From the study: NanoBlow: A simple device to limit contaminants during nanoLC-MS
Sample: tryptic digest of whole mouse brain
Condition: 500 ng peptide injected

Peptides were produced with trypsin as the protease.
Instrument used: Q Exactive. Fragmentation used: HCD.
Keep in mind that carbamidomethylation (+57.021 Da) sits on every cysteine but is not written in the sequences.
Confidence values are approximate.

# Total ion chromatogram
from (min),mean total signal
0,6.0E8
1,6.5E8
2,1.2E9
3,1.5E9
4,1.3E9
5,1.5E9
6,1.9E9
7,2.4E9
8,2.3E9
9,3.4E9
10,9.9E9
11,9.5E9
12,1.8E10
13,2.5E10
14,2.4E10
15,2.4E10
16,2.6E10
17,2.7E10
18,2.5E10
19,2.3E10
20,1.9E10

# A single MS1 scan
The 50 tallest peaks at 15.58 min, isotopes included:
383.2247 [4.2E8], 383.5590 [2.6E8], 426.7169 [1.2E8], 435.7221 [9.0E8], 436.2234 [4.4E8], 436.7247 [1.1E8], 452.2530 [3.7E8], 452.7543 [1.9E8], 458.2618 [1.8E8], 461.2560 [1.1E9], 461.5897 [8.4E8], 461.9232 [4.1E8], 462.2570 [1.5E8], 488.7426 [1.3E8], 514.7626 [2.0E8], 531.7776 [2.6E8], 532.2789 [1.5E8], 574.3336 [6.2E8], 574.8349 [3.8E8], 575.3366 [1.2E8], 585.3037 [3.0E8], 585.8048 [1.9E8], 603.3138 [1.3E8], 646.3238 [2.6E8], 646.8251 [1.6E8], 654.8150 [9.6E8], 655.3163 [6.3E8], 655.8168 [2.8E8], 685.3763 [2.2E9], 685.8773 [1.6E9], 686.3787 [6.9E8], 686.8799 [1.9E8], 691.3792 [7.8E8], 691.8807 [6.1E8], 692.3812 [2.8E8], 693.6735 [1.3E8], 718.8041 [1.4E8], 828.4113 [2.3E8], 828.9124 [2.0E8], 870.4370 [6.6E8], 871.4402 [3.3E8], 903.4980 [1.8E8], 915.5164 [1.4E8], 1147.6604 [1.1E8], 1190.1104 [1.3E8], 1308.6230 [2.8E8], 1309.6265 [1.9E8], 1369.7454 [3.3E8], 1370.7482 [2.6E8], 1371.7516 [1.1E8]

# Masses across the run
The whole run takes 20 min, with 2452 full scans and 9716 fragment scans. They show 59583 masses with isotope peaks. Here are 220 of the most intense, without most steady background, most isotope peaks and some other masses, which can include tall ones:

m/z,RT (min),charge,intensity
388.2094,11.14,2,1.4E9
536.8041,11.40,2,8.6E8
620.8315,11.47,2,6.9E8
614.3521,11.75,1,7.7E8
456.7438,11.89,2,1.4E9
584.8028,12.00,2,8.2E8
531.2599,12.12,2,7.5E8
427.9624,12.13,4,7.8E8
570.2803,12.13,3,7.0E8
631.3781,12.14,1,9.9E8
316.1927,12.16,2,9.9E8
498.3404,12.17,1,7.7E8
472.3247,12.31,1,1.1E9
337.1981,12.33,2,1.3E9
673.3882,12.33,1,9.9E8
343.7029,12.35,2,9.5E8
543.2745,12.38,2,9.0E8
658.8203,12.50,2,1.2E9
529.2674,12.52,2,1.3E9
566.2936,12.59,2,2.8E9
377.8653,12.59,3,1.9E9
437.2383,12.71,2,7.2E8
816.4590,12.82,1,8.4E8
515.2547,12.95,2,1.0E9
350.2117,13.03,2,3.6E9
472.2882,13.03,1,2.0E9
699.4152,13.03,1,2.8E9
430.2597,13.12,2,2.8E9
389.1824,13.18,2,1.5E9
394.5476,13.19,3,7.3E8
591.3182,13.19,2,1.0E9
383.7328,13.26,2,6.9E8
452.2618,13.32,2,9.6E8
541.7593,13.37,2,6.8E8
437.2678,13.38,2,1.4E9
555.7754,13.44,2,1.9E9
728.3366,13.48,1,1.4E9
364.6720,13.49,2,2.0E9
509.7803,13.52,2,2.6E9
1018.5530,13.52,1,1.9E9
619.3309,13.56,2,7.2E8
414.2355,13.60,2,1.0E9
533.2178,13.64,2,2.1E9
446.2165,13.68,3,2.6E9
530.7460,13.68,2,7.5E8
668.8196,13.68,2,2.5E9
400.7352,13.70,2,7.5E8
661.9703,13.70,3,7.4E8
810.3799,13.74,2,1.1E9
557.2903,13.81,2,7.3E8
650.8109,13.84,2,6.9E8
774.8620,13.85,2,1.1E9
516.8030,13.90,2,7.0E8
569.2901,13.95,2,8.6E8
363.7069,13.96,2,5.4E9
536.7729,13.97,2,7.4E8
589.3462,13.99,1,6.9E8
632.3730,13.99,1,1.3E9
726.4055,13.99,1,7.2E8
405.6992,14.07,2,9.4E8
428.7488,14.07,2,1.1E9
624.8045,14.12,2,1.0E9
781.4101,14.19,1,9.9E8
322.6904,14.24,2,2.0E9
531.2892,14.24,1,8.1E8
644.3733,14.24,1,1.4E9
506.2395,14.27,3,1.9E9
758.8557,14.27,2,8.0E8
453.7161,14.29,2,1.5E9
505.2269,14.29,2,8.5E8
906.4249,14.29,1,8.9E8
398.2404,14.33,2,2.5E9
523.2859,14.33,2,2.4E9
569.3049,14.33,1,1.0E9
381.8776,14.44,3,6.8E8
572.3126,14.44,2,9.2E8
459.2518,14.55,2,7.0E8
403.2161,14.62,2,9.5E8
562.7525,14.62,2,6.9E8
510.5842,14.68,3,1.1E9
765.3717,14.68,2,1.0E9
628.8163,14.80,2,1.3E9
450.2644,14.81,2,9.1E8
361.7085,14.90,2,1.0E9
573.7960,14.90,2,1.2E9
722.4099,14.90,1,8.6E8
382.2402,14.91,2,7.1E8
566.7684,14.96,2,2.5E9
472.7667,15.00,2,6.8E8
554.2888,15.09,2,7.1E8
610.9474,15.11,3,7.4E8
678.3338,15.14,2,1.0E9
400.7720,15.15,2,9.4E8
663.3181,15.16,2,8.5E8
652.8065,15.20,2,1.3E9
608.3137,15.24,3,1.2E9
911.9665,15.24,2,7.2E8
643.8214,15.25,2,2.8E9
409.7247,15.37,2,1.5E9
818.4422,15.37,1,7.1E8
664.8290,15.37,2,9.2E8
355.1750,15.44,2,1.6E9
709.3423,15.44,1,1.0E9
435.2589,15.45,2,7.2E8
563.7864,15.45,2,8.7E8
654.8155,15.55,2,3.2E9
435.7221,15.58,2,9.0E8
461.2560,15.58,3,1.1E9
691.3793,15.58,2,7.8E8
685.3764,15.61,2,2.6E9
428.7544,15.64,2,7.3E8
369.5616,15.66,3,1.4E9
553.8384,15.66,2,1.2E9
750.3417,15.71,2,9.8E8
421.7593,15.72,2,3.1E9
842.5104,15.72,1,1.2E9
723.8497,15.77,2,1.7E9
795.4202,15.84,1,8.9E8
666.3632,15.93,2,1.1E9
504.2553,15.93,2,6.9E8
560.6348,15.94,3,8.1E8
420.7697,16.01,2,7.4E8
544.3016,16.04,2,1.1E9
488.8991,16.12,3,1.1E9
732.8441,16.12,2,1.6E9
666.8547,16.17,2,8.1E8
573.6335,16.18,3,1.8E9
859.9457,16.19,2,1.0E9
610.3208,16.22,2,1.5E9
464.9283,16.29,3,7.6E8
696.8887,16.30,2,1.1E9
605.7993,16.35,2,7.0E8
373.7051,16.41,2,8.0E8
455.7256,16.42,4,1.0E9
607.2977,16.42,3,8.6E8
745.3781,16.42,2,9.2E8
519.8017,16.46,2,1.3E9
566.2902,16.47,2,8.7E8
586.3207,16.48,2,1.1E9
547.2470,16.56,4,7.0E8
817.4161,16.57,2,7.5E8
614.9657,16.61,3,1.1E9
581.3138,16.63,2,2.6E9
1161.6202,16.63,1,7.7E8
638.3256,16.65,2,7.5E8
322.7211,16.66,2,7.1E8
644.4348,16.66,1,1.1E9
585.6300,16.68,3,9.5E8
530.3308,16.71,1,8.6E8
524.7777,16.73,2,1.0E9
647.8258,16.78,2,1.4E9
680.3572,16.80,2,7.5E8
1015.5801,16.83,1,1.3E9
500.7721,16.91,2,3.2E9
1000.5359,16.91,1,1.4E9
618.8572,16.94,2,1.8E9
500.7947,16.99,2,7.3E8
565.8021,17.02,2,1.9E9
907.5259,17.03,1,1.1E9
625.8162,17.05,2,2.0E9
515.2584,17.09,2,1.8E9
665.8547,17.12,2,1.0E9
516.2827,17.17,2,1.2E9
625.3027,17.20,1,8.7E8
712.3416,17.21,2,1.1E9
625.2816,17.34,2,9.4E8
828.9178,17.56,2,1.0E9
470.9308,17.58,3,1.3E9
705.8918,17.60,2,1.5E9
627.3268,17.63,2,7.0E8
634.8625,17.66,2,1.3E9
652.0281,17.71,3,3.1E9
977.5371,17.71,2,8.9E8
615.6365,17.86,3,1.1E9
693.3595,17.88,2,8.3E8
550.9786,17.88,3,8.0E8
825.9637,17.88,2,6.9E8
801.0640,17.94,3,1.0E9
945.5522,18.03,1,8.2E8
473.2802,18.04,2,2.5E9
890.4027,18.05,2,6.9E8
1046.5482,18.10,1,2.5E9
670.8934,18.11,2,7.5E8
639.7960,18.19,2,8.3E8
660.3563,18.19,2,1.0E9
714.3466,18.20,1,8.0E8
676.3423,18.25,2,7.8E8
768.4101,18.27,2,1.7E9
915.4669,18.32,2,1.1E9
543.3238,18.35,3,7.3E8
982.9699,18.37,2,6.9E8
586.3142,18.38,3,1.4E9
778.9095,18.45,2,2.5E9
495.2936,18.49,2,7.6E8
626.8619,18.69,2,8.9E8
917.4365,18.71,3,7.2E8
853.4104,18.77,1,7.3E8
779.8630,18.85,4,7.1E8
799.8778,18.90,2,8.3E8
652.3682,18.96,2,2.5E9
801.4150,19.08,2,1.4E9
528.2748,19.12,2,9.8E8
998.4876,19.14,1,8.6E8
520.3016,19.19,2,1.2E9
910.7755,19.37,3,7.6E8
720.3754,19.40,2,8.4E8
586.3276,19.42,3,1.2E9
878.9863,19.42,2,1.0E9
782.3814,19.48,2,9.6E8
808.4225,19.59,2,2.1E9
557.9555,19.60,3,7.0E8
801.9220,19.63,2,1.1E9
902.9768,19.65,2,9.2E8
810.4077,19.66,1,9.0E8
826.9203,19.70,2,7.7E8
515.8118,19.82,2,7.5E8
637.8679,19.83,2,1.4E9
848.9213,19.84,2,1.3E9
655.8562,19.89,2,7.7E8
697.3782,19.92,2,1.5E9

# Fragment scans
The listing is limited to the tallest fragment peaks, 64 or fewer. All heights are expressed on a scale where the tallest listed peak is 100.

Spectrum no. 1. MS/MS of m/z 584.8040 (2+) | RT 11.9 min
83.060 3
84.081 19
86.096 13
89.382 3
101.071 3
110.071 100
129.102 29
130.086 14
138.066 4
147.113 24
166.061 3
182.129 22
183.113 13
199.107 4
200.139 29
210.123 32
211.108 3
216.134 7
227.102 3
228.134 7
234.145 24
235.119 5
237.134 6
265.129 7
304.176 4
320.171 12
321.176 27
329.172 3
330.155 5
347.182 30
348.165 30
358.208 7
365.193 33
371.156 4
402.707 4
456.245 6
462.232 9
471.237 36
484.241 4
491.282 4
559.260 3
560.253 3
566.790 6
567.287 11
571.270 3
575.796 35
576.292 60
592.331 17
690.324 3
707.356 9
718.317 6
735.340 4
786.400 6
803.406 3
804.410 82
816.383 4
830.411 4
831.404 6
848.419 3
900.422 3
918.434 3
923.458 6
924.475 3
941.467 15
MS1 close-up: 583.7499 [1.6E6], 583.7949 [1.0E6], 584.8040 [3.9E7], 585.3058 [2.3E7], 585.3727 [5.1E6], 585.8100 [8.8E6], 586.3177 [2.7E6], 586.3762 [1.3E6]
Proposed peptide: QVHPDTGISSK
How sure: secure
Peak annotations: 84.081 (Imm-K-NH3) | 86.096 (Imm-L/I) | 101.071 (a1+) | 110.071 (Imm-H) | 129.102 (y1-H2O+) | 130.086 (y1-NH3+) | 147.113 (y1+) | 200.139 (a2+) | 210.123 (b2-H2O+) | 211.108 (b2-NH3+) | 216.134 (y2-H2O+) | 228.134 (b2+) | 234.145 (y2+) | 235.119 (internal HP) | 237.134 (internal VH) | 321.176 (y3+) | 347.182 (b3-H2O+) | 348.165 (b3-NH3+) | 365.193 (b3+) | 371.156 (internal PDTG) | 402.707 (y8++) | 462.232 (y9-H2O++) | 471.237 (y9++) | 484.241 (internal PDTGI) | 491.282 (y5+) | 559.260 (b5-H2O+) | 571.270 (internal PDTGIS) | 575.796 (p-H2O++) | 576.292 (p-NH3++) | 592.331 (y6+) | 690.324 (y7-NH3+) | 707.356 (y7+) | 718.317 (b7-NH3+) | 735.340 (b7+) | 786.400 (y8-H2O+) | 804.410 (y8+) | 830.411 (b8-H2O+) | 831.404 (b8-NH3+) | 848.419 (b8+) | 918.434 (b9-NH3+) | 923.458 (y9-H2O+) | 941.467 (y9+)

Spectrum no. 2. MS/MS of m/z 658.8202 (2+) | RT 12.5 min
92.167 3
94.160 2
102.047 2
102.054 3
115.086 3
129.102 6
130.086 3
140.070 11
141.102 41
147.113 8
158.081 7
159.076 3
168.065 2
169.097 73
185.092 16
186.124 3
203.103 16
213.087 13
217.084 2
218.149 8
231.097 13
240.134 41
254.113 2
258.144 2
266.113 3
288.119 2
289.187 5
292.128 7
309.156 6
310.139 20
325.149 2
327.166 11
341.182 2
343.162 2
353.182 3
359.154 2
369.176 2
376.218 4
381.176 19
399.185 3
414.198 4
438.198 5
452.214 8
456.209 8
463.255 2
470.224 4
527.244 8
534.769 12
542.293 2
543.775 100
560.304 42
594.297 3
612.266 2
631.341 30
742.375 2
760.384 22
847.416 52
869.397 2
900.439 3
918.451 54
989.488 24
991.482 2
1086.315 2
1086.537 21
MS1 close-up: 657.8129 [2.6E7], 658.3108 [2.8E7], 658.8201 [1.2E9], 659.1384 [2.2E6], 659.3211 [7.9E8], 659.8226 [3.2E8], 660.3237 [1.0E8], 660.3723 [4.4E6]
Proposed peptide: ETPAASEAPSSAAK
How sure: secure
Peak annotations: 102.054 (a1+) | 129.102 (y1-H2O+) | 130.086 (y1-NH3+) | 141.102 (internal PA-CO) | 147.113 (y1+) | 159.076 (internal AS) | 169.097 (internal PA) | 185.092 (internal PS) | 203.103 (a2+) | 213.087 (b2-H2O+) | 217.084 (internal SE) | 218.149 (y2+) | 231.097 (b2+) | 240.134 (internal PAA) | 288.119 (internal ASE) | 289.187 (y3+) | 310.139 (b3-H2O+) | 327.166 (internal PAAS) | 341.182 (internal TPAA) | 343.162 (internal APSS) | 359.154 (internal AASE) | 376.218 (y4+) | 381.176 (b4-H2O+) | 399.185 (b4+) | 414.198 (internal PSSAA) | 452.214 (b5-H2O+) | 456.209 (internal PAASE) | 463.255 (y5+) | 470.224 (b5+) | 527.244 (internal PAASEA) | 534.769 (y12-H2O++) | 542.293 (y6-H2O+) | 543.775 (y12++) | 560.304 (y6+) | 594.297 (y13++) | 631.341 (y7+) | 742.375 (y8-H2O+) | 760.384 (y8+) | 847.416 (y9+) | 900.439 (y10-H2O+) | 918.451 (y10+) | 989.488 (y11+) | 1086.537 (y12+)

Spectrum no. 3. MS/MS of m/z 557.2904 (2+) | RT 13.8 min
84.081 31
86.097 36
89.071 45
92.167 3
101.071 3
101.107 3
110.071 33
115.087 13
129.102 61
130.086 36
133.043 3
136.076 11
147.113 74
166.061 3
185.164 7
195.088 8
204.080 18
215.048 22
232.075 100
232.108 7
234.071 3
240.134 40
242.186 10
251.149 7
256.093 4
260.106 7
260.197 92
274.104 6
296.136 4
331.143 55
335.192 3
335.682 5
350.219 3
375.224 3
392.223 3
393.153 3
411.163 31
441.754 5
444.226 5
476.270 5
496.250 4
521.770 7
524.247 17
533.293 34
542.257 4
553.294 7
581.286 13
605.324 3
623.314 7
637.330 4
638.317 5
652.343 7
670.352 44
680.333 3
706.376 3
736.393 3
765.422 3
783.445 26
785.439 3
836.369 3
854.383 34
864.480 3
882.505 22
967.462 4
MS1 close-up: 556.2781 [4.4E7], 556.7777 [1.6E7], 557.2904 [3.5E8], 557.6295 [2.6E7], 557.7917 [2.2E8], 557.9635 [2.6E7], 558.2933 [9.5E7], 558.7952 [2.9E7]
Proposed peptide: ACVIHGTDLK
How sure: secure
Peak annotations: 84.081 (Imm-K-NH3) | 86.097 (Imm-L/I) | 101.107 (Imm-K) | 110.071 (Imm-H) | 129.102 (y1-H2O+) | 130.086 (y1-NH3+) | 133.043 (Imm-C(cam)) | 147.113 (y1+) | 195.088 (internal HG) | 204.080 (a2+) | 232.075 (b2+) | 242.186 (y2-H2O+) | 251.149 (internal IH) | 256.093 (internal GTD-H2O) | 260.106 (internal CV) | 260.197 (y2+) | 274.104 (internal GTD) | 296.136 (internal HGT) | 331.143 (b3+) | 335.682 (y6++) | 350.219 (internal VIH) | 375.224 (y3+) | 392.223 (y7++) | 411.163 (internal HGTD) | 441.754 (y8++) | 444.226 (b4+) | 476.270 (y4+) | 521.770 (y9++) | 533.293 (y5+) | 553.294 (a5+) | 581.286 (b5+) | 652.343 (y6-H2O+) | 670.352 (y6+) | 765.422 (y7-H2O+) | 836.369 (b8-H2O+) | 854.383 (b8+) | 882.505 (y8+) | 967.462 (b9+)

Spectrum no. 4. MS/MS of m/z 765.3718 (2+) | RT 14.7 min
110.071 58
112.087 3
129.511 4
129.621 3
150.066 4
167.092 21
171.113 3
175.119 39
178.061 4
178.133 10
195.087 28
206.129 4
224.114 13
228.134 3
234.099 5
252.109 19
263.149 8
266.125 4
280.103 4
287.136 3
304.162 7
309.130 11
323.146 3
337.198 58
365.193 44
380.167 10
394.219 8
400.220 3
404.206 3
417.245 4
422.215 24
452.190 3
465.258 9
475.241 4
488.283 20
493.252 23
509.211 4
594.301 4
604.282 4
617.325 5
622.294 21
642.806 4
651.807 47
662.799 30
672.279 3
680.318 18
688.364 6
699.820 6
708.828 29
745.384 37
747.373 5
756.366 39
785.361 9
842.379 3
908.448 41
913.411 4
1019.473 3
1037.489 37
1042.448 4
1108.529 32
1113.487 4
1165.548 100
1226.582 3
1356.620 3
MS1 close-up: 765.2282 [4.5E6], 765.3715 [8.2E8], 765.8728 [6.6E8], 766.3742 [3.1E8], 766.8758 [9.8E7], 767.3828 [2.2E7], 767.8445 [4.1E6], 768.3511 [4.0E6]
Proposed peptide: IGGHGAEYGAEALER
How sure: secure
Peak annotations: 110.071 (Imm-H) | 112.087 (Imm-R-NH3) | 167.092 (internal GH-CO) | 171.113 (b2+) | 175.119 (y1+) | 195.087 (internal GH) | 228.134 (b3+) | 252.109 (internal GGH) | 266.125 (internal HGA) | 287.136 (y2-NH3+) | 304.162 (y2+) | 309.130 (internal GGHG) | 323.146 (internal GHGA) | 337.198 (a4+) | 365.193 (b4+) | 394.219 (a5+) | 400.220 (y3-NH3+) | 404.206 (b5-H2O+) | 417.245 (y3+) | 422.215 (b5+) | 465.258 (a6+) | 475.241 (b6-H2O+) | 488.283 (y4+) | 493.252 (b6+) | 594.301 (a7+) | 604.282 (b7-H2O+) | 617.325 (y5+) | 622.294 (b7+) | 642.806 (y12-H2O++) | 651.807 (y12++) | 680.318 (y13++) | 688.364 (y6+) | 699.820 (y14-H2O++) | 708.828 (y14++) | 745.384 (y7+) | 756.366 (p-H2O++) | 785.361 (b8+) | 842.379 (b9+) | 908.448 (y8+) | 913.411 (b10+) | 1019.473 (y9-H2O+) | 1037.489 (y9+) | 1108.529 (y10+) | 1113.487 (b12+) | 1165.548 (y11+) | 1226.582 (b13+)

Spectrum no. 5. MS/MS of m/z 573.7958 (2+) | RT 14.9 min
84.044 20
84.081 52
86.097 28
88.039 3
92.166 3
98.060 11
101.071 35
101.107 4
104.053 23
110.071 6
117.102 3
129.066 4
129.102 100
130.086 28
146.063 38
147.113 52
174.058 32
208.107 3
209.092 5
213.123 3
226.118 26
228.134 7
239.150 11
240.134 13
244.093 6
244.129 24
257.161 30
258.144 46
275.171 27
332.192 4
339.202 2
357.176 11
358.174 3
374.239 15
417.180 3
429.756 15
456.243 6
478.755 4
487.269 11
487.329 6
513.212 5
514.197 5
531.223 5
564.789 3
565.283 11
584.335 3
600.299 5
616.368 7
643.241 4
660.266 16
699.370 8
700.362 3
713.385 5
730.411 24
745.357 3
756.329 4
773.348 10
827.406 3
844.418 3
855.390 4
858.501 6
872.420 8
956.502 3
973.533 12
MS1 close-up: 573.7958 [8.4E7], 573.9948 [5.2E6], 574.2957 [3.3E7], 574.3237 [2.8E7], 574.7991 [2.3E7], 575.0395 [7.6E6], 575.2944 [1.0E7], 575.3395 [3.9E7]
Proposed peptide: [+42.0106]-MDKNELVQK
How sure: secure
Peak annotations: 84.044 (Imm-E-H2O) | 84.081 (Imm-K-NH3) | 86.097 (Imm-L/I) | 88.039 (Imm-D) | 101.071 (Imm-Q) | 101.107 (Imm-K) | 104.053 (Imm-M) | 129.102 (y1-H2O+) | 130.086 (y1-NH3+) | 146.063 (a1+) | 147.113 (y1+) | 174.058 (b1+) | 228.134 (internal VQ) | 244.093 (internal NE) | 244.129 (internal DK) | 257.161 (y2-H2O+) | 258.144 (y2-NH3+) | 275.171 (y2+) | 357.176 (internal NEL) | 358.174 (internal DKN) | 374.239 (y3+) | 417.180 (b3+) | 429.756 (y7++) | 456.243 (internal NELV) | 478.755 (y8-NH3++) | 487.269 (y8++) | 487.329 (y4+) | 513.212 (b4-H2O+) | 514.197 (b4-NH3+) | 531.223 (b4+) | 564.789 (p-H2O++) | 565.283 (p-NH3++) | 616.368 (y5+) | 643.241 (b5-NH3+) | 660.266 (b5+) | 713.385 (y6-NH3+) | 730.411 (y6+) | 745.357 (a6+) | 756.329 (b6-NH3+) | 773.348 (b6+) | 844.418 (a7+) | 855.390 (b7-NH3+) | 858.501 (y7+) | 872.420 (b7+) | 956.502 (y8-NH3+) | 973.533 (y8+)

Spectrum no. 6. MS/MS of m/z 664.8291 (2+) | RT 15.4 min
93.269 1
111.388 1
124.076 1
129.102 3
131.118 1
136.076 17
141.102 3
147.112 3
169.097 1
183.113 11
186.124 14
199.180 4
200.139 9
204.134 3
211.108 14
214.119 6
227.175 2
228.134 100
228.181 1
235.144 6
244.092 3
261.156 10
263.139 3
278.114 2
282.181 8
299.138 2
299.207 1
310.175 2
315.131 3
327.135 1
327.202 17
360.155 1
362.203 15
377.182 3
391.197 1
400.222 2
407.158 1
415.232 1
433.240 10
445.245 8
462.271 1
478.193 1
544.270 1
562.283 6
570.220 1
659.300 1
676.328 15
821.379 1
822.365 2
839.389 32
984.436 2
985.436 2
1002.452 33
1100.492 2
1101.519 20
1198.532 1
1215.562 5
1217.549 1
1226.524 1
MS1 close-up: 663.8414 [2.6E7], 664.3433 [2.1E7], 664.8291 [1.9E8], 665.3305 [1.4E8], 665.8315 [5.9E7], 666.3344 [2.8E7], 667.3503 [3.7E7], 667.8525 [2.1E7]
Proposed peptide: INVYYNEATGGK
How sure: secure
Peak annotations: 129.102 (y1-H2O+) | 136.076 (Imm-Y) | 147.112 (y1+) | 186.124 (y2-H2O+) | 200.139 (a2+) | 204.134 (y2+) | 211.108 (b2-NH3+) | 214.119 (internal NV) | 228.134 (b2+) | 235.144 (internal VY-CO) | 244.092 (internal NE) | 261.156 (y3+) | 263.139 (internal VY) | 278.114 (internal YN) | 299.138 (internal YY-CO) | 299.207 (a3+) | 310.175 (b3-NH3+) | 315.131 (internal NEA) | 327.135 (internal YY) | 327.202 (b3+) | 362.203 (y4+) | 377.182 (internal NVY) | 407.158 (internal YNE) | 415.232 (y5-H2O+) | 433.240 (y5+) | 478.193 (internal YNEA) | 544.270 (y6-H2O+) | 562.283 (y6+) | 570.220 (internal YYNE) | 659.300 (y7-NH3+) | 676.328 (y7+) | 821.379 (y8-H2O+) | 822.365 (y8-NH3+) | 839.389 (y8+) | 984.436 (y9-H2O+) | 1002.452 (y9+) | 1101.519 (y10+) | 1198.532 (y11-NH3+) | 1215.562 (y11+)

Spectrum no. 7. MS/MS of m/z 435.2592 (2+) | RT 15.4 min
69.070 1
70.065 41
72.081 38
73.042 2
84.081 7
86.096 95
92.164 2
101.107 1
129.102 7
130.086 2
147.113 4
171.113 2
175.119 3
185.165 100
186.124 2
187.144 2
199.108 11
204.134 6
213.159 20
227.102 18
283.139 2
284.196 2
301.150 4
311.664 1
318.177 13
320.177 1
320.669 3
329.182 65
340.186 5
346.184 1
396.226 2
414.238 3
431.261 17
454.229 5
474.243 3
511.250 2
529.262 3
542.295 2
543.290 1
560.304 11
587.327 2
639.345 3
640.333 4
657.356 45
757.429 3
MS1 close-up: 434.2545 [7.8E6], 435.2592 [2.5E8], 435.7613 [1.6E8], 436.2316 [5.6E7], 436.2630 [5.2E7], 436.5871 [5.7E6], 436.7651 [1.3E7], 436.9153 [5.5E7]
Proposed peptide: VIPELNGK
How sure: secure
Peak annotations: 70.065 (Imm-P) | 72.081 (Imm-V) | 84.081 (Imm-K-NH3) | 86.096 (Imm-L/I) | 101.107 (Imm-K) | 129.102 (y1-H2O+) | 130.086 (y1-NH3+) | 147.113 (y1+) | 185.165 (a2+) | 186.124 (y2-H2O+) | 199.108 (internal PE-CO) | 204.134 (y2+) | 213.159 (b2+) | 227.102 (internal PE) | 301.150 (y3-NH3+) | 318.177 (y3+) | 320.177 (y6-H2O++) | 320.669 (y6-NH3++) | 329.182 (y6++) | 340.186 (internal IPE) | 414.238 (y4-NH3+) | 431.261 (y4+) | 454.229 (internal PELN) | 511.250 (internal PELNG) | 542.295 (y5-H2O+) | 560.304 (y5+) | 639.345 (y6-H2O+) | 640.333 (y6-NH3+) | 657.356 (y6+)

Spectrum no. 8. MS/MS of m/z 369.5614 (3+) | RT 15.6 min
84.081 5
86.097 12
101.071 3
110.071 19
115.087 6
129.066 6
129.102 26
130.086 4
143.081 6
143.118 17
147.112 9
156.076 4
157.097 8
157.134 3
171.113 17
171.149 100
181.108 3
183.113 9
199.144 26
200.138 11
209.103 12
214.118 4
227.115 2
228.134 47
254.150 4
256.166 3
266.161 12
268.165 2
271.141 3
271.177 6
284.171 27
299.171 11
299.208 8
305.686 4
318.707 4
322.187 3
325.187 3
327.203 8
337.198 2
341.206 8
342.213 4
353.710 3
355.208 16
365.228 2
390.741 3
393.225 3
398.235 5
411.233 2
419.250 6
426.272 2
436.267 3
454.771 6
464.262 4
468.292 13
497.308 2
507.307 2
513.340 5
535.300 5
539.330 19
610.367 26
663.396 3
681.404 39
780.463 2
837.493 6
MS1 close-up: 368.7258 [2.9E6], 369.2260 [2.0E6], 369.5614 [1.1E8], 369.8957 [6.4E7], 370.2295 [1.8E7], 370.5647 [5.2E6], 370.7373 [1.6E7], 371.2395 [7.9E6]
Proposed peptide: VVAGVAAALAHK
How sure: secure
Peak annotations: 84.081 (Imm-K-NH3) | 86.097 (Imm-L/I) | 101.071 (internal AG-CO) | 110.071 (Imm-H) | 115.087 (internal AA-CO) | 129.066 (internal AG) | 129.102 (y1-H2O+) | 130.086 (y1-NH3+) | 143.081 (internal AA) | 143.118 (internal VA-CO) | 147.112 (y1+) | 157.097 (internal GV) | 171.113 (internal VA) | 171.149 (a2+) | 181.108 (internal AH-CO) | 199.144 (b2+) | 209.103 (internal AH) | 214.118 (internal AAA) | 228.134 (internal VAG) | 256.166 (internal AAL) | 266.161 (y2-H2O+) | 284.171 (y2+) | 299.171 (internal AGVA) | 299.208 (a4+) | 305.686 (y6++) | 322.187 (internal LAH) | 327.203 (b4+) | 337.198 (y3-H2O+) | 341.206 (y7++) | 355.208 (y3+) | 390.741 (y8++) | 393.225 (internal ALAH) | 419.250 (y9++) | 426.272 (b5+) | 454.771 (y10++) | 468.292 (y4+) | 497.308 (b6+) | 539.330 (y5+) | 610.367 (y6+) | 681.404 (y7+) | 837.493 (y9+)

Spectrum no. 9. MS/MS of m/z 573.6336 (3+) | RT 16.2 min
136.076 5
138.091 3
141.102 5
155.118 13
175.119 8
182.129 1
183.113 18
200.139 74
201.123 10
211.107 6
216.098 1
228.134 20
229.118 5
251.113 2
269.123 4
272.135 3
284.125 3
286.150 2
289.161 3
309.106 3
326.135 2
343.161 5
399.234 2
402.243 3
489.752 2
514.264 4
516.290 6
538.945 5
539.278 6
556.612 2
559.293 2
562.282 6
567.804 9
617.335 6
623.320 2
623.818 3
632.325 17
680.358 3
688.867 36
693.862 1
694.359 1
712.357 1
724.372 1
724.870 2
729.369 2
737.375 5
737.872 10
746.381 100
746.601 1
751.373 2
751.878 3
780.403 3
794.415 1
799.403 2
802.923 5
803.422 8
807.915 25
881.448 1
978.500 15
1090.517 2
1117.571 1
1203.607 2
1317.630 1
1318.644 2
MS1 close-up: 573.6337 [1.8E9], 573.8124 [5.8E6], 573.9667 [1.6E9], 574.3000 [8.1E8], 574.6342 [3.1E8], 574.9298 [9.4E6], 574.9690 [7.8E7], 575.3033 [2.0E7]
Proposed peptide: NLDIERPTYTNLNR
How sure: secure
Peak annotations: 136.076 (Imm-Y) | 175.119 (y1+) | 200.139 (a2+) | 201.123 (internal LD-CO) | 211.107 (b2-NH3+) | 216.098 (internal TN) | 228.134 (b2+) | 229.118 (internal LD) | 272.135 (y2-NH3+) | 286.150 (internal ER) | 289.161 (y2+) | 326.135 (b3-NH3+) | 343.161 (b3+) | 399.234 (internal IER) | 402.243 (y3+) | 489.752 (y8++) | 514.264 (internal DIER) | 516.290 (y4+) | 559.293 (y9-NH3++) | 567.804 (y9++) | 617.335 (y5+) | 623.320 (y10-H2O++) | 623.818 (y10-NH3++) | 632.325 (y10++) | 680.358 (y11-NH3++) | 688.867 (y11++) | 737.375 (y12-H2O++) | 737.872 (y12-NH3++) | 746.381 (y12++) | 780.403 (y6+) | 794.415 (y13-NH3++) | 802.923 (y13++) | 803.422 (y13++ isotope) | 881.448 (y7+) | 978.500 (y8+) | 1117.571 (y9-NH3+) | 1203.607 (b10+)

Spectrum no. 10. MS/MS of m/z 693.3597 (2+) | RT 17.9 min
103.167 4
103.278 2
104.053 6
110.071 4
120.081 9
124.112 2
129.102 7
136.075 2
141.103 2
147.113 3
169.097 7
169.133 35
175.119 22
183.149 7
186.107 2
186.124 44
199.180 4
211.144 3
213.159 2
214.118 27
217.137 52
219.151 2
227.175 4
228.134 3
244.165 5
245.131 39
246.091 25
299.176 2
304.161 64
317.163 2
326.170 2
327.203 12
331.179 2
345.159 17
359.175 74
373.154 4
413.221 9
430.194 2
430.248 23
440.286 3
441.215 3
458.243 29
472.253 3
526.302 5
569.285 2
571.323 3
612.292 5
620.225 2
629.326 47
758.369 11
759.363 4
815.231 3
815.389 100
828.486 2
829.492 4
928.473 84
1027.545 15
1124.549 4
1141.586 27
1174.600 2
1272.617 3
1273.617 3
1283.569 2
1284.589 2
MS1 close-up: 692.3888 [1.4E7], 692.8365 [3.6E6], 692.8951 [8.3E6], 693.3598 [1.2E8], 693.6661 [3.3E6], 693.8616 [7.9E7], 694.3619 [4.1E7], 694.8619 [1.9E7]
Proposed peptide: IMNVIGEPIDER
How sure: secure
Peak annotations: 104.053 (Imm-M) | 175.119 (y1+) | 183.149 (internal PI-CO) | 186.124 (internal NV-CO) | 211.144 (internal PI) | 213.159 (internal VI) | 214.118 (internal NV) | 217.137 (a2+) | 245.131 (b2+) | 246.091 (internal MN) | 304.161 (y2+) | 326.170 (internal PID) | 327.203 (internal NVI) | 331.179 (a3+) | 345.159 (internal MNV) | 359.175 (b3+) | 430.248 (a4+) | 441.215 (b4-NH3+) | 458.243 (b4+) | 571.323 (b5+) | 612.292 (y5-NH3+) | 629.326 (y5+) | 758.369 (y6+) | 815.389 (y7+) | 928.473 (y8+) | 1027.545 (y9+) | 1124.549 (y10-NH3+) | 1141.586 (y10+) | 1272.617 (y11+) | 1273.617 (y11+ isotope)

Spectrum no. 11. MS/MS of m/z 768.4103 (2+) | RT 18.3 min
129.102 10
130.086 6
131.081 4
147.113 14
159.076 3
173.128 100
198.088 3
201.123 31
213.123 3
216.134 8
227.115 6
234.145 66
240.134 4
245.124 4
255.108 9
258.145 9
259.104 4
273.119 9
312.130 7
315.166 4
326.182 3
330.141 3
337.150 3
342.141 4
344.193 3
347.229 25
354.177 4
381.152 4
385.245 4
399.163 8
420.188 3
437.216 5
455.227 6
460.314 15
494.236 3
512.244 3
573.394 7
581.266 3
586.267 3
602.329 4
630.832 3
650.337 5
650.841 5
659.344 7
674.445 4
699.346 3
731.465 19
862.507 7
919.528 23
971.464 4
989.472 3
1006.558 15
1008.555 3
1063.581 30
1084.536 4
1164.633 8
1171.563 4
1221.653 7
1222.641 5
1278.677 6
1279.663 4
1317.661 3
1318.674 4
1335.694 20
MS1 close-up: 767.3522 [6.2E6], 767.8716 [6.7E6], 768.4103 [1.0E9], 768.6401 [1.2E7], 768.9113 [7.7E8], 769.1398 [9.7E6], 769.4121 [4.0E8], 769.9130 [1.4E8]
Proposed peptide: SLGGGTGSGMGTLLISK
How sure: secure
Peak annotations: 129.102 (y1-H2O+) | 130.086 (y1-NH3+) | 131.081 (internal GT-CO) | 147.113 (y1+) | 159.076 (internal GT) | 173.128 (a2+) | 201.123 (b2+) | 216.134 (y2-H2O+) | 234.145 (y2+) | 240.134 (b3-H2O+) | 258.145 (b3+) | 273.119 (internal GGGT) | 315.166 (b4+) | 347.229 (y3+) | 354.177 (b5-H2O+) | 385.245 (internal GTLL) | 455.227 (b6-H2O+) | 460.314 (y4+) | 512.244 (b7-H2O+) | 573.394 (y5+) | 602.329 (y13-H2O++) | 630.832 (y14-H2O++) | 659.344 (y15-H2O++) | 674.445 (y6+) | 731.465 (y7+) | 862.507 (y8+) | 919.528 (y9+) | 1006.558 (y10+) | 1063.581 (y11+) | 1164.633 (y12+) | 1221.653 (y13+) | 1278.677 (y14+) | 1318.674 (y15-NH3+) | 1335.694 (y15+)

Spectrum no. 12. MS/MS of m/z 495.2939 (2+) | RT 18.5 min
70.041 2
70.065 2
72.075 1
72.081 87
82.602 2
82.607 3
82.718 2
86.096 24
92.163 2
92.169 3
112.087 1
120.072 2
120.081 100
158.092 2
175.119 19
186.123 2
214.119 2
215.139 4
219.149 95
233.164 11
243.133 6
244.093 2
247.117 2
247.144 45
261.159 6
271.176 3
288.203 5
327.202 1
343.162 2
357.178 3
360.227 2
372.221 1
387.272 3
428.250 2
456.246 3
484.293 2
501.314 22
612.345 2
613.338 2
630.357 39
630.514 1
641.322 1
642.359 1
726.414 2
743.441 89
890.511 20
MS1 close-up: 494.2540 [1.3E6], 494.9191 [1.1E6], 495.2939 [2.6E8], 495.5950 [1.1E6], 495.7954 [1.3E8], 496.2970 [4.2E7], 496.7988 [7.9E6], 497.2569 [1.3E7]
Proposed peptide: VFLENVIR
How sure: secure
Peak annotations: 72.081 (Imm-V) | 86.096 (Imm-L/I) | 112.087 (Imm-R-NH3) | 120.081 (Imm-F) | 158.092 (y1-NH3+) | 175.119 (y1+) | 186.123 (internal NV-CO) | 214.119 (internal NV) | 215.139 (internal LE-CO) | 219.149 (a2+) | 233.164 (internal FL-CO) | 243.133 (internal LE) | 244.093 (internal EN) | 247.144 (b2+) | 261.159 (internal FL) | 271.176 (y2-NH3+) | 288.203 (y2+) | 327.202 (internal NVI) | 343.162 (internal ENV) | 357.178 (internal LEN) | 360.227 (b3+) | 372.221 (y6++) | 387.272 (y3+) | 456.246 (internal LENV) | 501.314 (y4+) | 612.345 (y5-H2O+) | 630.357 (y5+) | 726.414 (y6-NH3+) | 743.441 (y6+) | 890.511 (y7+)

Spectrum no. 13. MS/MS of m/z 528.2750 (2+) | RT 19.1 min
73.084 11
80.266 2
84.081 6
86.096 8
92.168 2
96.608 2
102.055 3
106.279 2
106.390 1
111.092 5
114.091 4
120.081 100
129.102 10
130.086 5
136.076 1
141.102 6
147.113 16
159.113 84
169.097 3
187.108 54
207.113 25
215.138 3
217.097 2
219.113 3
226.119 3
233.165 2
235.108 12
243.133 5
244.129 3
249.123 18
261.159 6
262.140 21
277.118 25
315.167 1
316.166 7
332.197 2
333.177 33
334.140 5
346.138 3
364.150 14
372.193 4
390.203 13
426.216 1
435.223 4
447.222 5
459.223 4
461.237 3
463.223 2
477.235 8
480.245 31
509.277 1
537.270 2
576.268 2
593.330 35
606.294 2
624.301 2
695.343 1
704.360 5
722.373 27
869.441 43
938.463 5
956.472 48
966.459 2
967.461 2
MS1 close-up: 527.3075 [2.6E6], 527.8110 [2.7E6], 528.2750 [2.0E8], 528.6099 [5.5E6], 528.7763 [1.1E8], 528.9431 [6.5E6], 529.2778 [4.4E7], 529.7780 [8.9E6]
Proposed peptide: VSFELFADK
How sure: secure
Peak annotations: 84.081 (Imm-K-NH3) | 86.096 (Imm-L/I) | 102.055 (Imm-E) | 120.081 (Imm-F) | 129.102 (y1-H2O+) | 130.086 (y1-NH3+) | 147.113 (y1+) | 159.113 (a2+) | 169.097 (b2-H2O+) | 187.108 (b2+) | 207.113 (internal SF-CO) | 215.138 (internal EL-CO) | 217.097 (internal SF-H2O) | 219.113 (internal FA) | 233.165 (internal LF-CO) | 235.108 (internal SF) | 243.133 (internal EL) | 244.129 (y2-H2O+) | 249.123 (internal FE-CO) | 261.159 (internal LF) | 262.140 (y2+) | 277.118 (internal FE) | 315.167 (y3-H2O+) | 316.166 (b3-H2O+) | 332.197 (internal LFA) | 333.177 (y3+) | 334.140 (internal FAD) | 346.138 (internal SFE-H2O) | 364.150 (internal SFE) | 372.193 (internal FEL-H2O) | 390.203 (internal FEL) | 426.216 (y7-H2O++) | 435.223 (y7++) | 447.222 (internal LFAD) | 461.237 (internal ELFA) | 463.223 (b4+) | 477.235 (internal SFEL) | 480.245 (y4+) | 537.270 (internal FELF) | 593.330 (y5+) | 704.360 (y6-H2O+) | 722.373 (y6+) | 869.441 (y7+) | 938.463 (y8-H2O+) | 956.472 (y8+)

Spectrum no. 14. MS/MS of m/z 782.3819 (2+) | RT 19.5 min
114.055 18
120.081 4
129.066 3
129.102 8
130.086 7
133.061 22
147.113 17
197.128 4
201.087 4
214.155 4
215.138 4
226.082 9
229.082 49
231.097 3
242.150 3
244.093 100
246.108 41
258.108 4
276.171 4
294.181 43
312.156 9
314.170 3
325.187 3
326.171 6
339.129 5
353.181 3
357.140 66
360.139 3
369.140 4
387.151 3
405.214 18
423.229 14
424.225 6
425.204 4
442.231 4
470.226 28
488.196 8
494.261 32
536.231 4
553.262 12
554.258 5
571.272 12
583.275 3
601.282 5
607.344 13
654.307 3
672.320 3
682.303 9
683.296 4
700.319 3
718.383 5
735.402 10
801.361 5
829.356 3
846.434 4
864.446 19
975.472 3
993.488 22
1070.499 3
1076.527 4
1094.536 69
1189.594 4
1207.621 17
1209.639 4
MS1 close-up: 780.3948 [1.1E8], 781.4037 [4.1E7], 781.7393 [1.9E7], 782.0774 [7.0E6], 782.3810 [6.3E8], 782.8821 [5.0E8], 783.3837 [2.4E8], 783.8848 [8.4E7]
Proposed peptide: [+42.0106]-ADQLTEEQIAEFK
How sure: secure
Peak annotations: 114.055 (b1+) | 120.081 (Imm-F) | 129.102 (y1-H2O+) | 130.086 (y1-NH3+) | 147.113 (y1+) | 197.128 (internal LT-H2O) | 201.087 (a2+) | 214.155 (internal QL-CO) | 215.138 (internal LT) | 229.082 (b2+) | 231.097 (internal TE) | 242.150 (internal QL) | 244.093 (internal DQ) | 258.108 (internal EQ) | 276.171 (y2-H2O+) | 294.181 (y2+) | 314.170 (internal IAE) | 339.129 (b3-H2O+) | 357.140 (b3+) | 360.139 (internal TEE) | 369.140 (internal EEQ-H2O) | 387.151 (internal EEQ) | 405.214 (y3-H2O+) | 442.231 (a4+) | 470.226 (b4+) | 488.196 (internal TEEQ) | 494.261 (y4+) | 553.262 (b5-H2O+) | 571.272 (b5+) | 607.344 (y5+) | 672.320 (a6+) | 682.303 (b6-H2O+) | 700.319 (b6+) | 718.383 (y6-NH3+) | 735.402 (y6+) | 801.361 (a7+) | 829.356 (b7+) | 846.434 (y7-H2O+) | 864.446 (y7+) | 975.472 (y8-H2O+) | 993.488 (y8+) | 1070.499 (b9+) | 1076.527 (y9-H2O+) | 1094.536 (y9+) | 1207.621 (y10+)

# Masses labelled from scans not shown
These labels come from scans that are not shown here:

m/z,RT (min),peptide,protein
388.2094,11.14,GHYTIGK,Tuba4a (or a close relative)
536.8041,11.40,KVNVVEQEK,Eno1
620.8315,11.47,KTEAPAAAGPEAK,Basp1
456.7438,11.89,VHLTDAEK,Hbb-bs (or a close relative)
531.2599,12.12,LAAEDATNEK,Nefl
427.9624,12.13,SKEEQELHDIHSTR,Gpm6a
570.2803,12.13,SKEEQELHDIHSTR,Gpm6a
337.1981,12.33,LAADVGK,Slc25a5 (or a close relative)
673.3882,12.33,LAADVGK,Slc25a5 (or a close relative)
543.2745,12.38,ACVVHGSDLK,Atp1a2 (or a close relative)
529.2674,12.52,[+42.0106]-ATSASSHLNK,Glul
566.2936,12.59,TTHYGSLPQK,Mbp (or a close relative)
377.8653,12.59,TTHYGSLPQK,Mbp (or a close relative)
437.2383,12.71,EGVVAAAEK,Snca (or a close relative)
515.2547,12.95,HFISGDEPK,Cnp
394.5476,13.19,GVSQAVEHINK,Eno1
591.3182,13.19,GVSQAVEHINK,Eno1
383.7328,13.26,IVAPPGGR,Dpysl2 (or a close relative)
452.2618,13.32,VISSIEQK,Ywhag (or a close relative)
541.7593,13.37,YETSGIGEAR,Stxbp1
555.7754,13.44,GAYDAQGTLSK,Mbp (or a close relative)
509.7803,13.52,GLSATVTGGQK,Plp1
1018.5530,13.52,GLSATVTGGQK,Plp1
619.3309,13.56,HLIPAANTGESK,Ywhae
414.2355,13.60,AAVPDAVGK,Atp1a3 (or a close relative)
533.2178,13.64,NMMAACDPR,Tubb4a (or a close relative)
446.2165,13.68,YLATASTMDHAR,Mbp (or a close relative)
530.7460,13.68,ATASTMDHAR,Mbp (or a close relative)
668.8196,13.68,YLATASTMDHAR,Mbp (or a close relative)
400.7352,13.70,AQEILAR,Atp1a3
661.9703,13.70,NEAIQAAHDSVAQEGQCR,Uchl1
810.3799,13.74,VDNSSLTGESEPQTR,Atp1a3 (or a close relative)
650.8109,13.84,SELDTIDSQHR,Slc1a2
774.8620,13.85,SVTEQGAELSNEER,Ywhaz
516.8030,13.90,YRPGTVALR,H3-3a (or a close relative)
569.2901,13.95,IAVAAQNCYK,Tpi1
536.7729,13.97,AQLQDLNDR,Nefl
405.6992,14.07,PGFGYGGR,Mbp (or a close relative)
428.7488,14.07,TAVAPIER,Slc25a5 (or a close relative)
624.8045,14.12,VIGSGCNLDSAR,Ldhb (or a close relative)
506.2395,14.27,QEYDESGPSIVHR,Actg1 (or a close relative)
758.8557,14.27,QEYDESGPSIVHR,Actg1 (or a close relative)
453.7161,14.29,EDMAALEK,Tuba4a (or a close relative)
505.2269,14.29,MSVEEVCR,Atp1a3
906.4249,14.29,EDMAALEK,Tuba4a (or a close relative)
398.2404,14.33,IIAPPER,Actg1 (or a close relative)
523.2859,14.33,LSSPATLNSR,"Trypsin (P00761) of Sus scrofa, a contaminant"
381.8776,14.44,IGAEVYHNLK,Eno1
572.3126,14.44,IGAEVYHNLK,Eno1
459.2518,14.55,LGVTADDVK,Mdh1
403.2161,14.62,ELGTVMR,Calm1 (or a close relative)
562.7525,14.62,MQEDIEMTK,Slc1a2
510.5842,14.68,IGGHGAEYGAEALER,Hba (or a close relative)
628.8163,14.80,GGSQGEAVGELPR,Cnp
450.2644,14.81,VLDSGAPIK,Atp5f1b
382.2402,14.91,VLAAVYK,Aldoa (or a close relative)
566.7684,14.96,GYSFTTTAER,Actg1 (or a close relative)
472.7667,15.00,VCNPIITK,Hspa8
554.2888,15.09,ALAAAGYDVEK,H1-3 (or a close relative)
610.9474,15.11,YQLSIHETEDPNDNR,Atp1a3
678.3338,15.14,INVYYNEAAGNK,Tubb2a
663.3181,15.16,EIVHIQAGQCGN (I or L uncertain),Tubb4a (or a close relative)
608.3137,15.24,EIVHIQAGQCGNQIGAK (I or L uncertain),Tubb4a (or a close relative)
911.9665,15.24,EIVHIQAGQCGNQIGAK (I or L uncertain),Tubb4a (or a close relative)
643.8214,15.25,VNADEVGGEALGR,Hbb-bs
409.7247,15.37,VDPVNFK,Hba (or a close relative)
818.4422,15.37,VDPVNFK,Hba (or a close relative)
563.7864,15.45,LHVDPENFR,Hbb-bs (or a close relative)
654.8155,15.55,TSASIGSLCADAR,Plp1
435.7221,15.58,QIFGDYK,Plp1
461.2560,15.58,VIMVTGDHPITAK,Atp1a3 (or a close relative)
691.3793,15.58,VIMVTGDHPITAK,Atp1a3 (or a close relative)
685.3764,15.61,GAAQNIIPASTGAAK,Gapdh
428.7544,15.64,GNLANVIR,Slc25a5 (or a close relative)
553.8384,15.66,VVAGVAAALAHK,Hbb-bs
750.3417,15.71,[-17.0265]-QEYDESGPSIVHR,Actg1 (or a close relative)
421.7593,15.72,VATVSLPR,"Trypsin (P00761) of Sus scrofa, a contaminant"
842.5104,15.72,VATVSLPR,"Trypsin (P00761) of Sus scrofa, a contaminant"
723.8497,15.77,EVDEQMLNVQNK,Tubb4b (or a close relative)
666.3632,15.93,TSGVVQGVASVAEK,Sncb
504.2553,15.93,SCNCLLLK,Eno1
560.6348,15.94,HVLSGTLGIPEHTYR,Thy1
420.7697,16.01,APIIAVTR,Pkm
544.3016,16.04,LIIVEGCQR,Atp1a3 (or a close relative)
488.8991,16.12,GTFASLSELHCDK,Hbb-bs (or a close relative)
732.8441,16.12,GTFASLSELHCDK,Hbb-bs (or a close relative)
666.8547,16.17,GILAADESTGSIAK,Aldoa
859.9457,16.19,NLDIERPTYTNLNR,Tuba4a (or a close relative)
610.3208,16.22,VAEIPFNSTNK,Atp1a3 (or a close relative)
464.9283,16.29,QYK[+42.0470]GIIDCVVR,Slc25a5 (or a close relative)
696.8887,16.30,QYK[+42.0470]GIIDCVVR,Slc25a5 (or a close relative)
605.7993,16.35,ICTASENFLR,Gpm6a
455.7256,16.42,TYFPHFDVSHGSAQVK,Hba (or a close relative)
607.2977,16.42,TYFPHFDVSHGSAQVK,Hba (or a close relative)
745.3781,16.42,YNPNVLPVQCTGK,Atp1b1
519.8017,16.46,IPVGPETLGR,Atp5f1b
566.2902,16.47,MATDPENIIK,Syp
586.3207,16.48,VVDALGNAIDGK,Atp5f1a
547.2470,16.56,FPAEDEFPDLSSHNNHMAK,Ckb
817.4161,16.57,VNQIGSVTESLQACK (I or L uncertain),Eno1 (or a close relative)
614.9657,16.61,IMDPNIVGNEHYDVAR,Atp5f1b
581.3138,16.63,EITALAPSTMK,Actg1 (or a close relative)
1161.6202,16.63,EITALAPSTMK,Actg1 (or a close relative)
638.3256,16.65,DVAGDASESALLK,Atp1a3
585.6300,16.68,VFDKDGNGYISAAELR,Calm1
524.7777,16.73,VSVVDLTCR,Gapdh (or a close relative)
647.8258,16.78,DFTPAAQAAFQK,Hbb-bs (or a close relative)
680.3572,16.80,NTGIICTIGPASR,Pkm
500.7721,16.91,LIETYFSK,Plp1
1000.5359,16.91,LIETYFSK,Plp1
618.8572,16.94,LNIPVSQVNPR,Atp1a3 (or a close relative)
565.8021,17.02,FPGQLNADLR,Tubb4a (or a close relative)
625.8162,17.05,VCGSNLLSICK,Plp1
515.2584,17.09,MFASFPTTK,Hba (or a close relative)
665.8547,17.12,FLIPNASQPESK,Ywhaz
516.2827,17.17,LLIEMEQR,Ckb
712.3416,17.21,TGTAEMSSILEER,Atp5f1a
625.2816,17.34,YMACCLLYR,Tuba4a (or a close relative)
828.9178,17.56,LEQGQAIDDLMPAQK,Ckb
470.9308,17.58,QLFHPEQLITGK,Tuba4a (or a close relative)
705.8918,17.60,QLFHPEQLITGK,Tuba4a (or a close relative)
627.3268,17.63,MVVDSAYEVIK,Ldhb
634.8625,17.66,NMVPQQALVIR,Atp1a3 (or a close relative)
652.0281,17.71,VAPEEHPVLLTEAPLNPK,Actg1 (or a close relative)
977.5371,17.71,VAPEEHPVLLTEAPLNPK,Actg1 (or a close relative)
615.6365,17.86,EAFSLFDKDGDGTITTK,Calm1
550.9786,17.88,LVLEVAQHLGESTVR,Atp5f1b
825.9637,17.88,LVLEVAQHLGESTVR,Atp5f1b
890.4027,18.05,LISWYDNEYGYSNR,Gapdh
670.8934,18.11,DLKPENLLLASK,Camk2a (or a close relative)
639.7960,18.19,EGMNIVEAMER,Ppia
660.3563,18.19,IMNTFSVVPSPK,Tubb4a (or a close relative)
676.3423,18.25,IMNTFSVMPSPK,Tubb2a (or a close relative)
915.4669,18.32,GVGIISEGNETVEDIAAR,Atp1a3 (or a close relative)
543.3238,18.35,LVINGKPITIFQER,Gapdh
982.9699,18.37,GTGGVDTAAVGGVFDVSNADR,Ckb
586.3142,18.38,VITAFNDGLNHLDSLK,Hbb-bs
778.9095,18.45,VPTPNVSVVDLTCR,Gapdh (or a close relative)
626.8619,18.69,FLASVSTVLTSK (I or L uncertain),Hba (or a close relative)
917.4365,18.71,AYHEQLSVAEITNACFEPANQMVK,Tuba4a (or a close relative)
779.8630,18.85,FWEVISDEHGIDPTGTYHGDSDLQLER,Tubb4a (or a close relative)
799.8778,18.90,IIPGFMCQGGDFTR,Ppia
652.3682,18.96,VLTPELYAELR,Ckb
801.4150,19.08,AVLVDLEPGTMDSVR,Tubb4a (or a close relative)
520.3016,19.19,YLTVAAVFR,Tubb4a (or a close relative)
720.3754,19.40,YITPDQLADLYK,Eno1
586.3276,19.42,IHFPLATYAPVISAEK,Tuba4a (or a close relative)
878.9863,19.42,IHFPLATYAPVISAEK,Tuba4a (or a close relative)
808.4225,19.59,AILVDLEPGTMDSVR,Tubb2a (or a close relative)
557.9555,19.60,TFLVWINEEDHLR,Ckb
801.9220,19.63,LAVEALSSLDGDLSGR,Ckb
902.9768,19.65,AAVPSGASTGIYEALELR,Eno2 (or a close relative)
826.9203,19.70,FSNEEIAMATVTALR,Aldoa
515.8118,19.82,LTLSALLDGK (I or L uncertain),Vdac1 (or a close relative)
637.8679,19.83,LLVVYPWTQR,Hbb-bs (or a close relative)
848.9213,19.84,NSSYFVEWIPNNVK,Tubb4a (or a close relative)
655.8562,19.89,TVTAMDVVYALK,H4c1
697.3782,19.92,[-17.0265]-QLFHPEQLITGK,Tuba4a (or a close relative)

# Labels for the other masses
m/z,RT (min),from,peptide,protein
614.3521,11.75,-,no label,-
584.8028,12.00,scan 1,QVHPDTGISSK,H2bc4 (or a close relative)
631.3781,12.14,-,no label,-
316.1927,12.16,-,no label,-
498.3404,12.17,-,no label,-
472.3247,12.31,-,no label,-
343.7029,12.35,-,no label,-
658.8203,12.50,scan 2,ETPAASEAPSSAAK,Basp1
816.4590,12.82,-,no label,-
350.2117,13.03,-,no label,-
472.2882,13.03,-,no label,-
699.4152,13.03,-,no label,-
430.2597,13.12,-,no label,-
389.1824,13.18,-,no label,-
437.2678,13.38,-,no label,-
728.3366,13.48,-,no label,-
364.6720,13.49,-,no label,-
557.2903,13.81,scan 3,ACVIHGTDLK,Atp1a3
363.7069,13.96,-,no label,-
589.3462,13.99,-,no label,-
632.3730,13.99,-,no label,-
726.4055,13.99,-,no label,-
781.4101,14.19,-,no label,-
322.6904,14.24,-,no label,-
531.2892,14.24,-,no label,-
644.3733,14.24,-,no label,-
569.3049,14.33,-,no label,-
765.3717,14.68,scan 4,IGGHGAEYGAEALER,Hba (or a close relative)
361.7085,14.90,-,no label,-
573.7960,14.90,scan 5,[+42.0106]-MDKNELVQK,Ywhaz
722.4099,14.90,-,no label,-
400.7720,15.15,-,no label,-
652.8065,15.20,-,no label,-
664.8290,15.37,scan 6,INVYYNEATGGK,Tubb4b
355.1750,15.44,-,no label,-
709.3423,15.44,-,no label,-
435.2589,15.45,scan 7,VIPELNGK,Gapdh
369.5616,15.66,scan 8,VVAGVAAALAHK,Hbb-bs
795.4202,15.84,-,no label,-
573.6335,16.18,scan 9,NLDIERPTYTNLNR,Tuba4a (or a close relative)
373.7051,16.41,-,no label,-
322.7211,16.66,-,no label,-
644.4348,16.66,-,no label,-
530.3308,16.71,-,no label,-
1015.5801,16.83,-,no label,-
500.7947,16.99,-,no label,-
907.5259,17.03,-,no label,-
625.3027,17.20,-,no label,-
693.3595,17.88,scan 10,IMNVIGEPIDER,Atp5f1b
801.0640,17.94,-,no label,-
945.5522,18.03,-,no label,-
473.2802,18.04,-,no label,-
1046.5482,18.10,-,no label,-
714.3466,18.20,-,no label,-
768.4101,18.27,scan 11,SLGGGTGSGMGTLLISK,Tubb4a (or a close relative)
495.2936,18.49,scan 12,VFLENVIR,H4c1
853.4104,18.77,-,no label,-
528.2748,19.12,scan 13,VSFELFADK,Ppia
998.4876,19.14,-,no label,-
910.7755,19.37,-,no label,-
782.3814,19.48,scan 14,[+42.0106]-ADQLTEEQIAEFK,Calm1 (or a close relative)
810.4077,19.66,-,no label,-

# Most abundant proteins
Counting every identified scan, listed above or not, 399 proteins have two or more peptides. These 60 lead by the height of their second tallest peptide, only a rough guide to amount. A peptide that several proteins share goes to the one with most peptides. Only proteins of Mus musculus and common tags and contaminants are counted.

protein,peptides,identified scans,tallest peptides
"Myelin proteolipid protein (Plp1, P60202)",7,25,3.2E9 3.2E9 2.6E9
"Actin, cytoplasmic 2 (Actg1, P63260) (or a close relative)",18,67,3.1E9 2.9E9 2.6E9
"Isoform 4 of Myelin basic protein (Mbp, P04370-4)",19,220,4.1E9 2.8E9 2.6E9
"Glyceraldehyde-3-phosphate dehydrogenase (Gapdh, P16858)",16,92,2.6E9 2.5E9 1.3E9
"Tubulin beta-4A chain (Tubb4a, Q9D6F9)",25,82,2.6E9 2.5E9 2.1E9
"Trypsin (P00761, Sus scrofa), a common contaminant",4,7,3.1E9 2.4E9 2.7E8
"Tubulin alpha-4A chain (Tuba4a, P68368)",18,68,2.4E9 1.8E9 1.5E9
"Histone H2A type 1-B (H2ac4, C0HKE1) (or a close relative)",6,46,2.6E9 1.7E9 3.0E8
"Beta-globin (Hbb-bs, A8DUK4)",11,31,2.8E9 1.6E9 1.4E9
"Sodium/potassium-transporting ATPase subunit alpha-3 (Atp1a3, Q6PIC6)",47,99,1.8E9 1.5E9 1.3E9
"Hemoglobin subunit alpha (Hba, P01942)",8,34,1.8E9 1.5E9 1.1E9
"Tubulin beta-4B chain (Tubb4b, P68372)",3,9,1.7E9 1.5E9 9.2E8
"Creatine kinase B-type (Ckb, Q04447)",16,92,2.5E9 1.2E9 1.1E9
"14-3-3 protein zeta/delta (Ywhaz, P63101)",13,34,1.3E9 1.2E9 1.1E9
"ATP synthase F(1) complex subunit alpha, mitochondrial (Atp5f1a, Q03265)",23,107,1.1E9 1.1E9 7.9E8
"Histone H2B type 1-C/E/G (H2bc4, Q6ZWY9) (or a close relative)",7,64,2.1E9 1.1E9 8.2E8
"ATP synthase F(1) complex catalytic subunit beta, mitochondrial (Atp5f1b, P56480)",15,32,1.3E9 1.1E9 9.2E8
"ADP/ATP translocase 2 (Slc25a5, P51881)",17,28,1.3E9 1.1E9 1.1E9
"2',3'-cyclic-nucleotide 3'-phosphodiesterase (Cnp, P16330)",25,59,1.3E9 1.0E9 1.0E9
"Tubulin beta-2A chain (Tubb2a, Q7TMM9)",8,16,2.1E9 1.0E9 7.8E8
"Dihydropyrimidinase-related protein 2 (Dpysl2, O08553)",24,61,1.6E9 9.7E8 9.4E8
"Calmodulin-1 (Calm1, P0DP26)",10,30,1.1E9 9.6E8 9.5E8
"Sodium/potassium-transporting ATPase subunit beta-1 (Atp1b1, P14094)",13,62,1.4E9 9.2E8 6.7E8
"Alpha-enolase (Eno1, P17182)",15,27,1.0E9 9.2E8 8.6E8
"Peptidyl-prolyl cis-trans isomerase A (Ppia, P17742)",7,19,9.8E8 8.3E8 8.3E8
"Malate dehydrogenase, cytoplasmic (Mdh1, P14152)",12,23,9.9E8 8.2E8 7.0E8
"Fructose-bisphosphate aldolase A (Aldoa, P05064)",28,63,1.6E9 8.1E8 7.7E8
"Histone H4 (H4c1, P62806)",5,13,8.5E8 7.7E8 7.6E8
"Pyruvate kinase PKM (Pkm, P52480)",28,77,7.5E8 7.4E8 6.9E8
"Neurofilament light polypeptide (Nefl, P08551)",24,39,7.5E8 7.4E8 4.4E8
"Elongation factor 1-alpha 1 (Eef1a1, P10126)",10,21,8.1E8 7.4E8 2.9E8
"Non-selective voltage-gated ion channel VDAC1 (Vdac1, Q60932)",14,24,7.5E8 7.1E8 6.1E8
"Tubulin alpha-1A chain (Tuba1a, P68369) (or a close relative)",2,4,1.7E9 7.1E8
"L-lactate dehydrogenase B chain (Ldhb, P16125)",11,21,1.0E9 7.0E8 6.2E8
"Neuronal membrane glycoprotein M6-a (Gpm6a, P35802)",4,11,7.8E8 7.0E8 4.0E8
"Excitatory amino acid transporter 2 (Slc1a2, P43006)",13,39,6.9E8 6.9E8 5.6E8
"Brain acid soluble protein 1 (Basp1, Q91XV3)",14,35,1.2E9 6.9E8 6.7E8
"Gamma-enolase (Eno2, P17183)",16,29,9.2E8 6.6E8 6.3E8
"Malate dehydrogenase, mitochondrial (Mdh2, P08249)",15,27,1.0E9 6.6E8 6.5E8
"Triosephosphate isomerase (Tpi1, P17751)",13,24,8.6E8 6.5E8 4.8E8
"Guanine nucleotide-binding protein G(o) subunit alpha (Gnao1, P18872)",14,23,6.6E8 6.3E8 4.0E8
"Neurofilament medium polypeptide (Nefm, P08553)",34,49,6.4E8 6.2E8 3.3E8
"Aspartate aminotransferase, mitochondrial (Got2, P05202)",20,30,1.1E9 6.2E8 4.6E8
"Heat shock cognate 71 kDa protein (Hspa8, P63017)",37,83,6.8E8 6.1E8 6.1E8
"Histone H3.3 (H3-3a, P84244) (or a close relative)",6,18,7.0E8 6.1E8 6.1E8
"ADP/ATP translocase 1 (Slc25a4, P48962)",6,9,6.7E8 6.1E8 4.8E8
"Syntaxin-binding protein 1 (Stxbp1, O08599)",24,53,6.8E8 6.0E8 5.7E8
"Calcium/calmodulin-dependent protein kinase type II subunit alpha (Camk2a, P11798)",16,26,7.5E8 6.0E8 5.5E8
"Glutamine synthetase (Glul, P15105)",16,26,1.3E9 6.0E8 5.8E8
"Thy-1 membrane glycoprotein (Thy1, P01831)",4,8,8.1E8 6.0E8 4.6E8
"14-3-3 protein gamma (Ywhag, P61982)",9,24,9.6E8 5.5E8 5.4E8
"Sodium/potassium-transporting ATPase subunit alpha-2 (Atp1a2, Q6PIE5)",26,40,9.0E8 5.4E8 3.9E8
"14-3-3 protein epsilon (Ywhae, P62259)",11,13,7.2E8 5.0E8 3.4E8
"Alpha-synuclein (Snca, O55042)",6,12,7.2E8 4.9E8 4.0E8
"Synapsin-1 (Syn1, O88935)",25,81,5.6E8 4.8E8 4.1E8
"Beta-synuclein (Sncb, Q91ZZ3)",3,10,1.1E9 4.8E8 2.0E8
"Macrophage migration inhibitory factor (Mif, P34884)",3,4,5.5E8 4.8E8 4.2E8
"Histone H1.3 (H1-3, P43277)",6,28,7.1E8 4.7E8 4.0E8
"Heat shock protein HSP 90-alpha (Hsp90aa1, P07901)",26,34,4.8E8 4.5E8 4.2E8
"Ubiquitin carboxyl-terminal hydrolase isozyme L1 (Uchl1, Q9R0P9)",8,16,7.4E8 4.4E8 3.7E8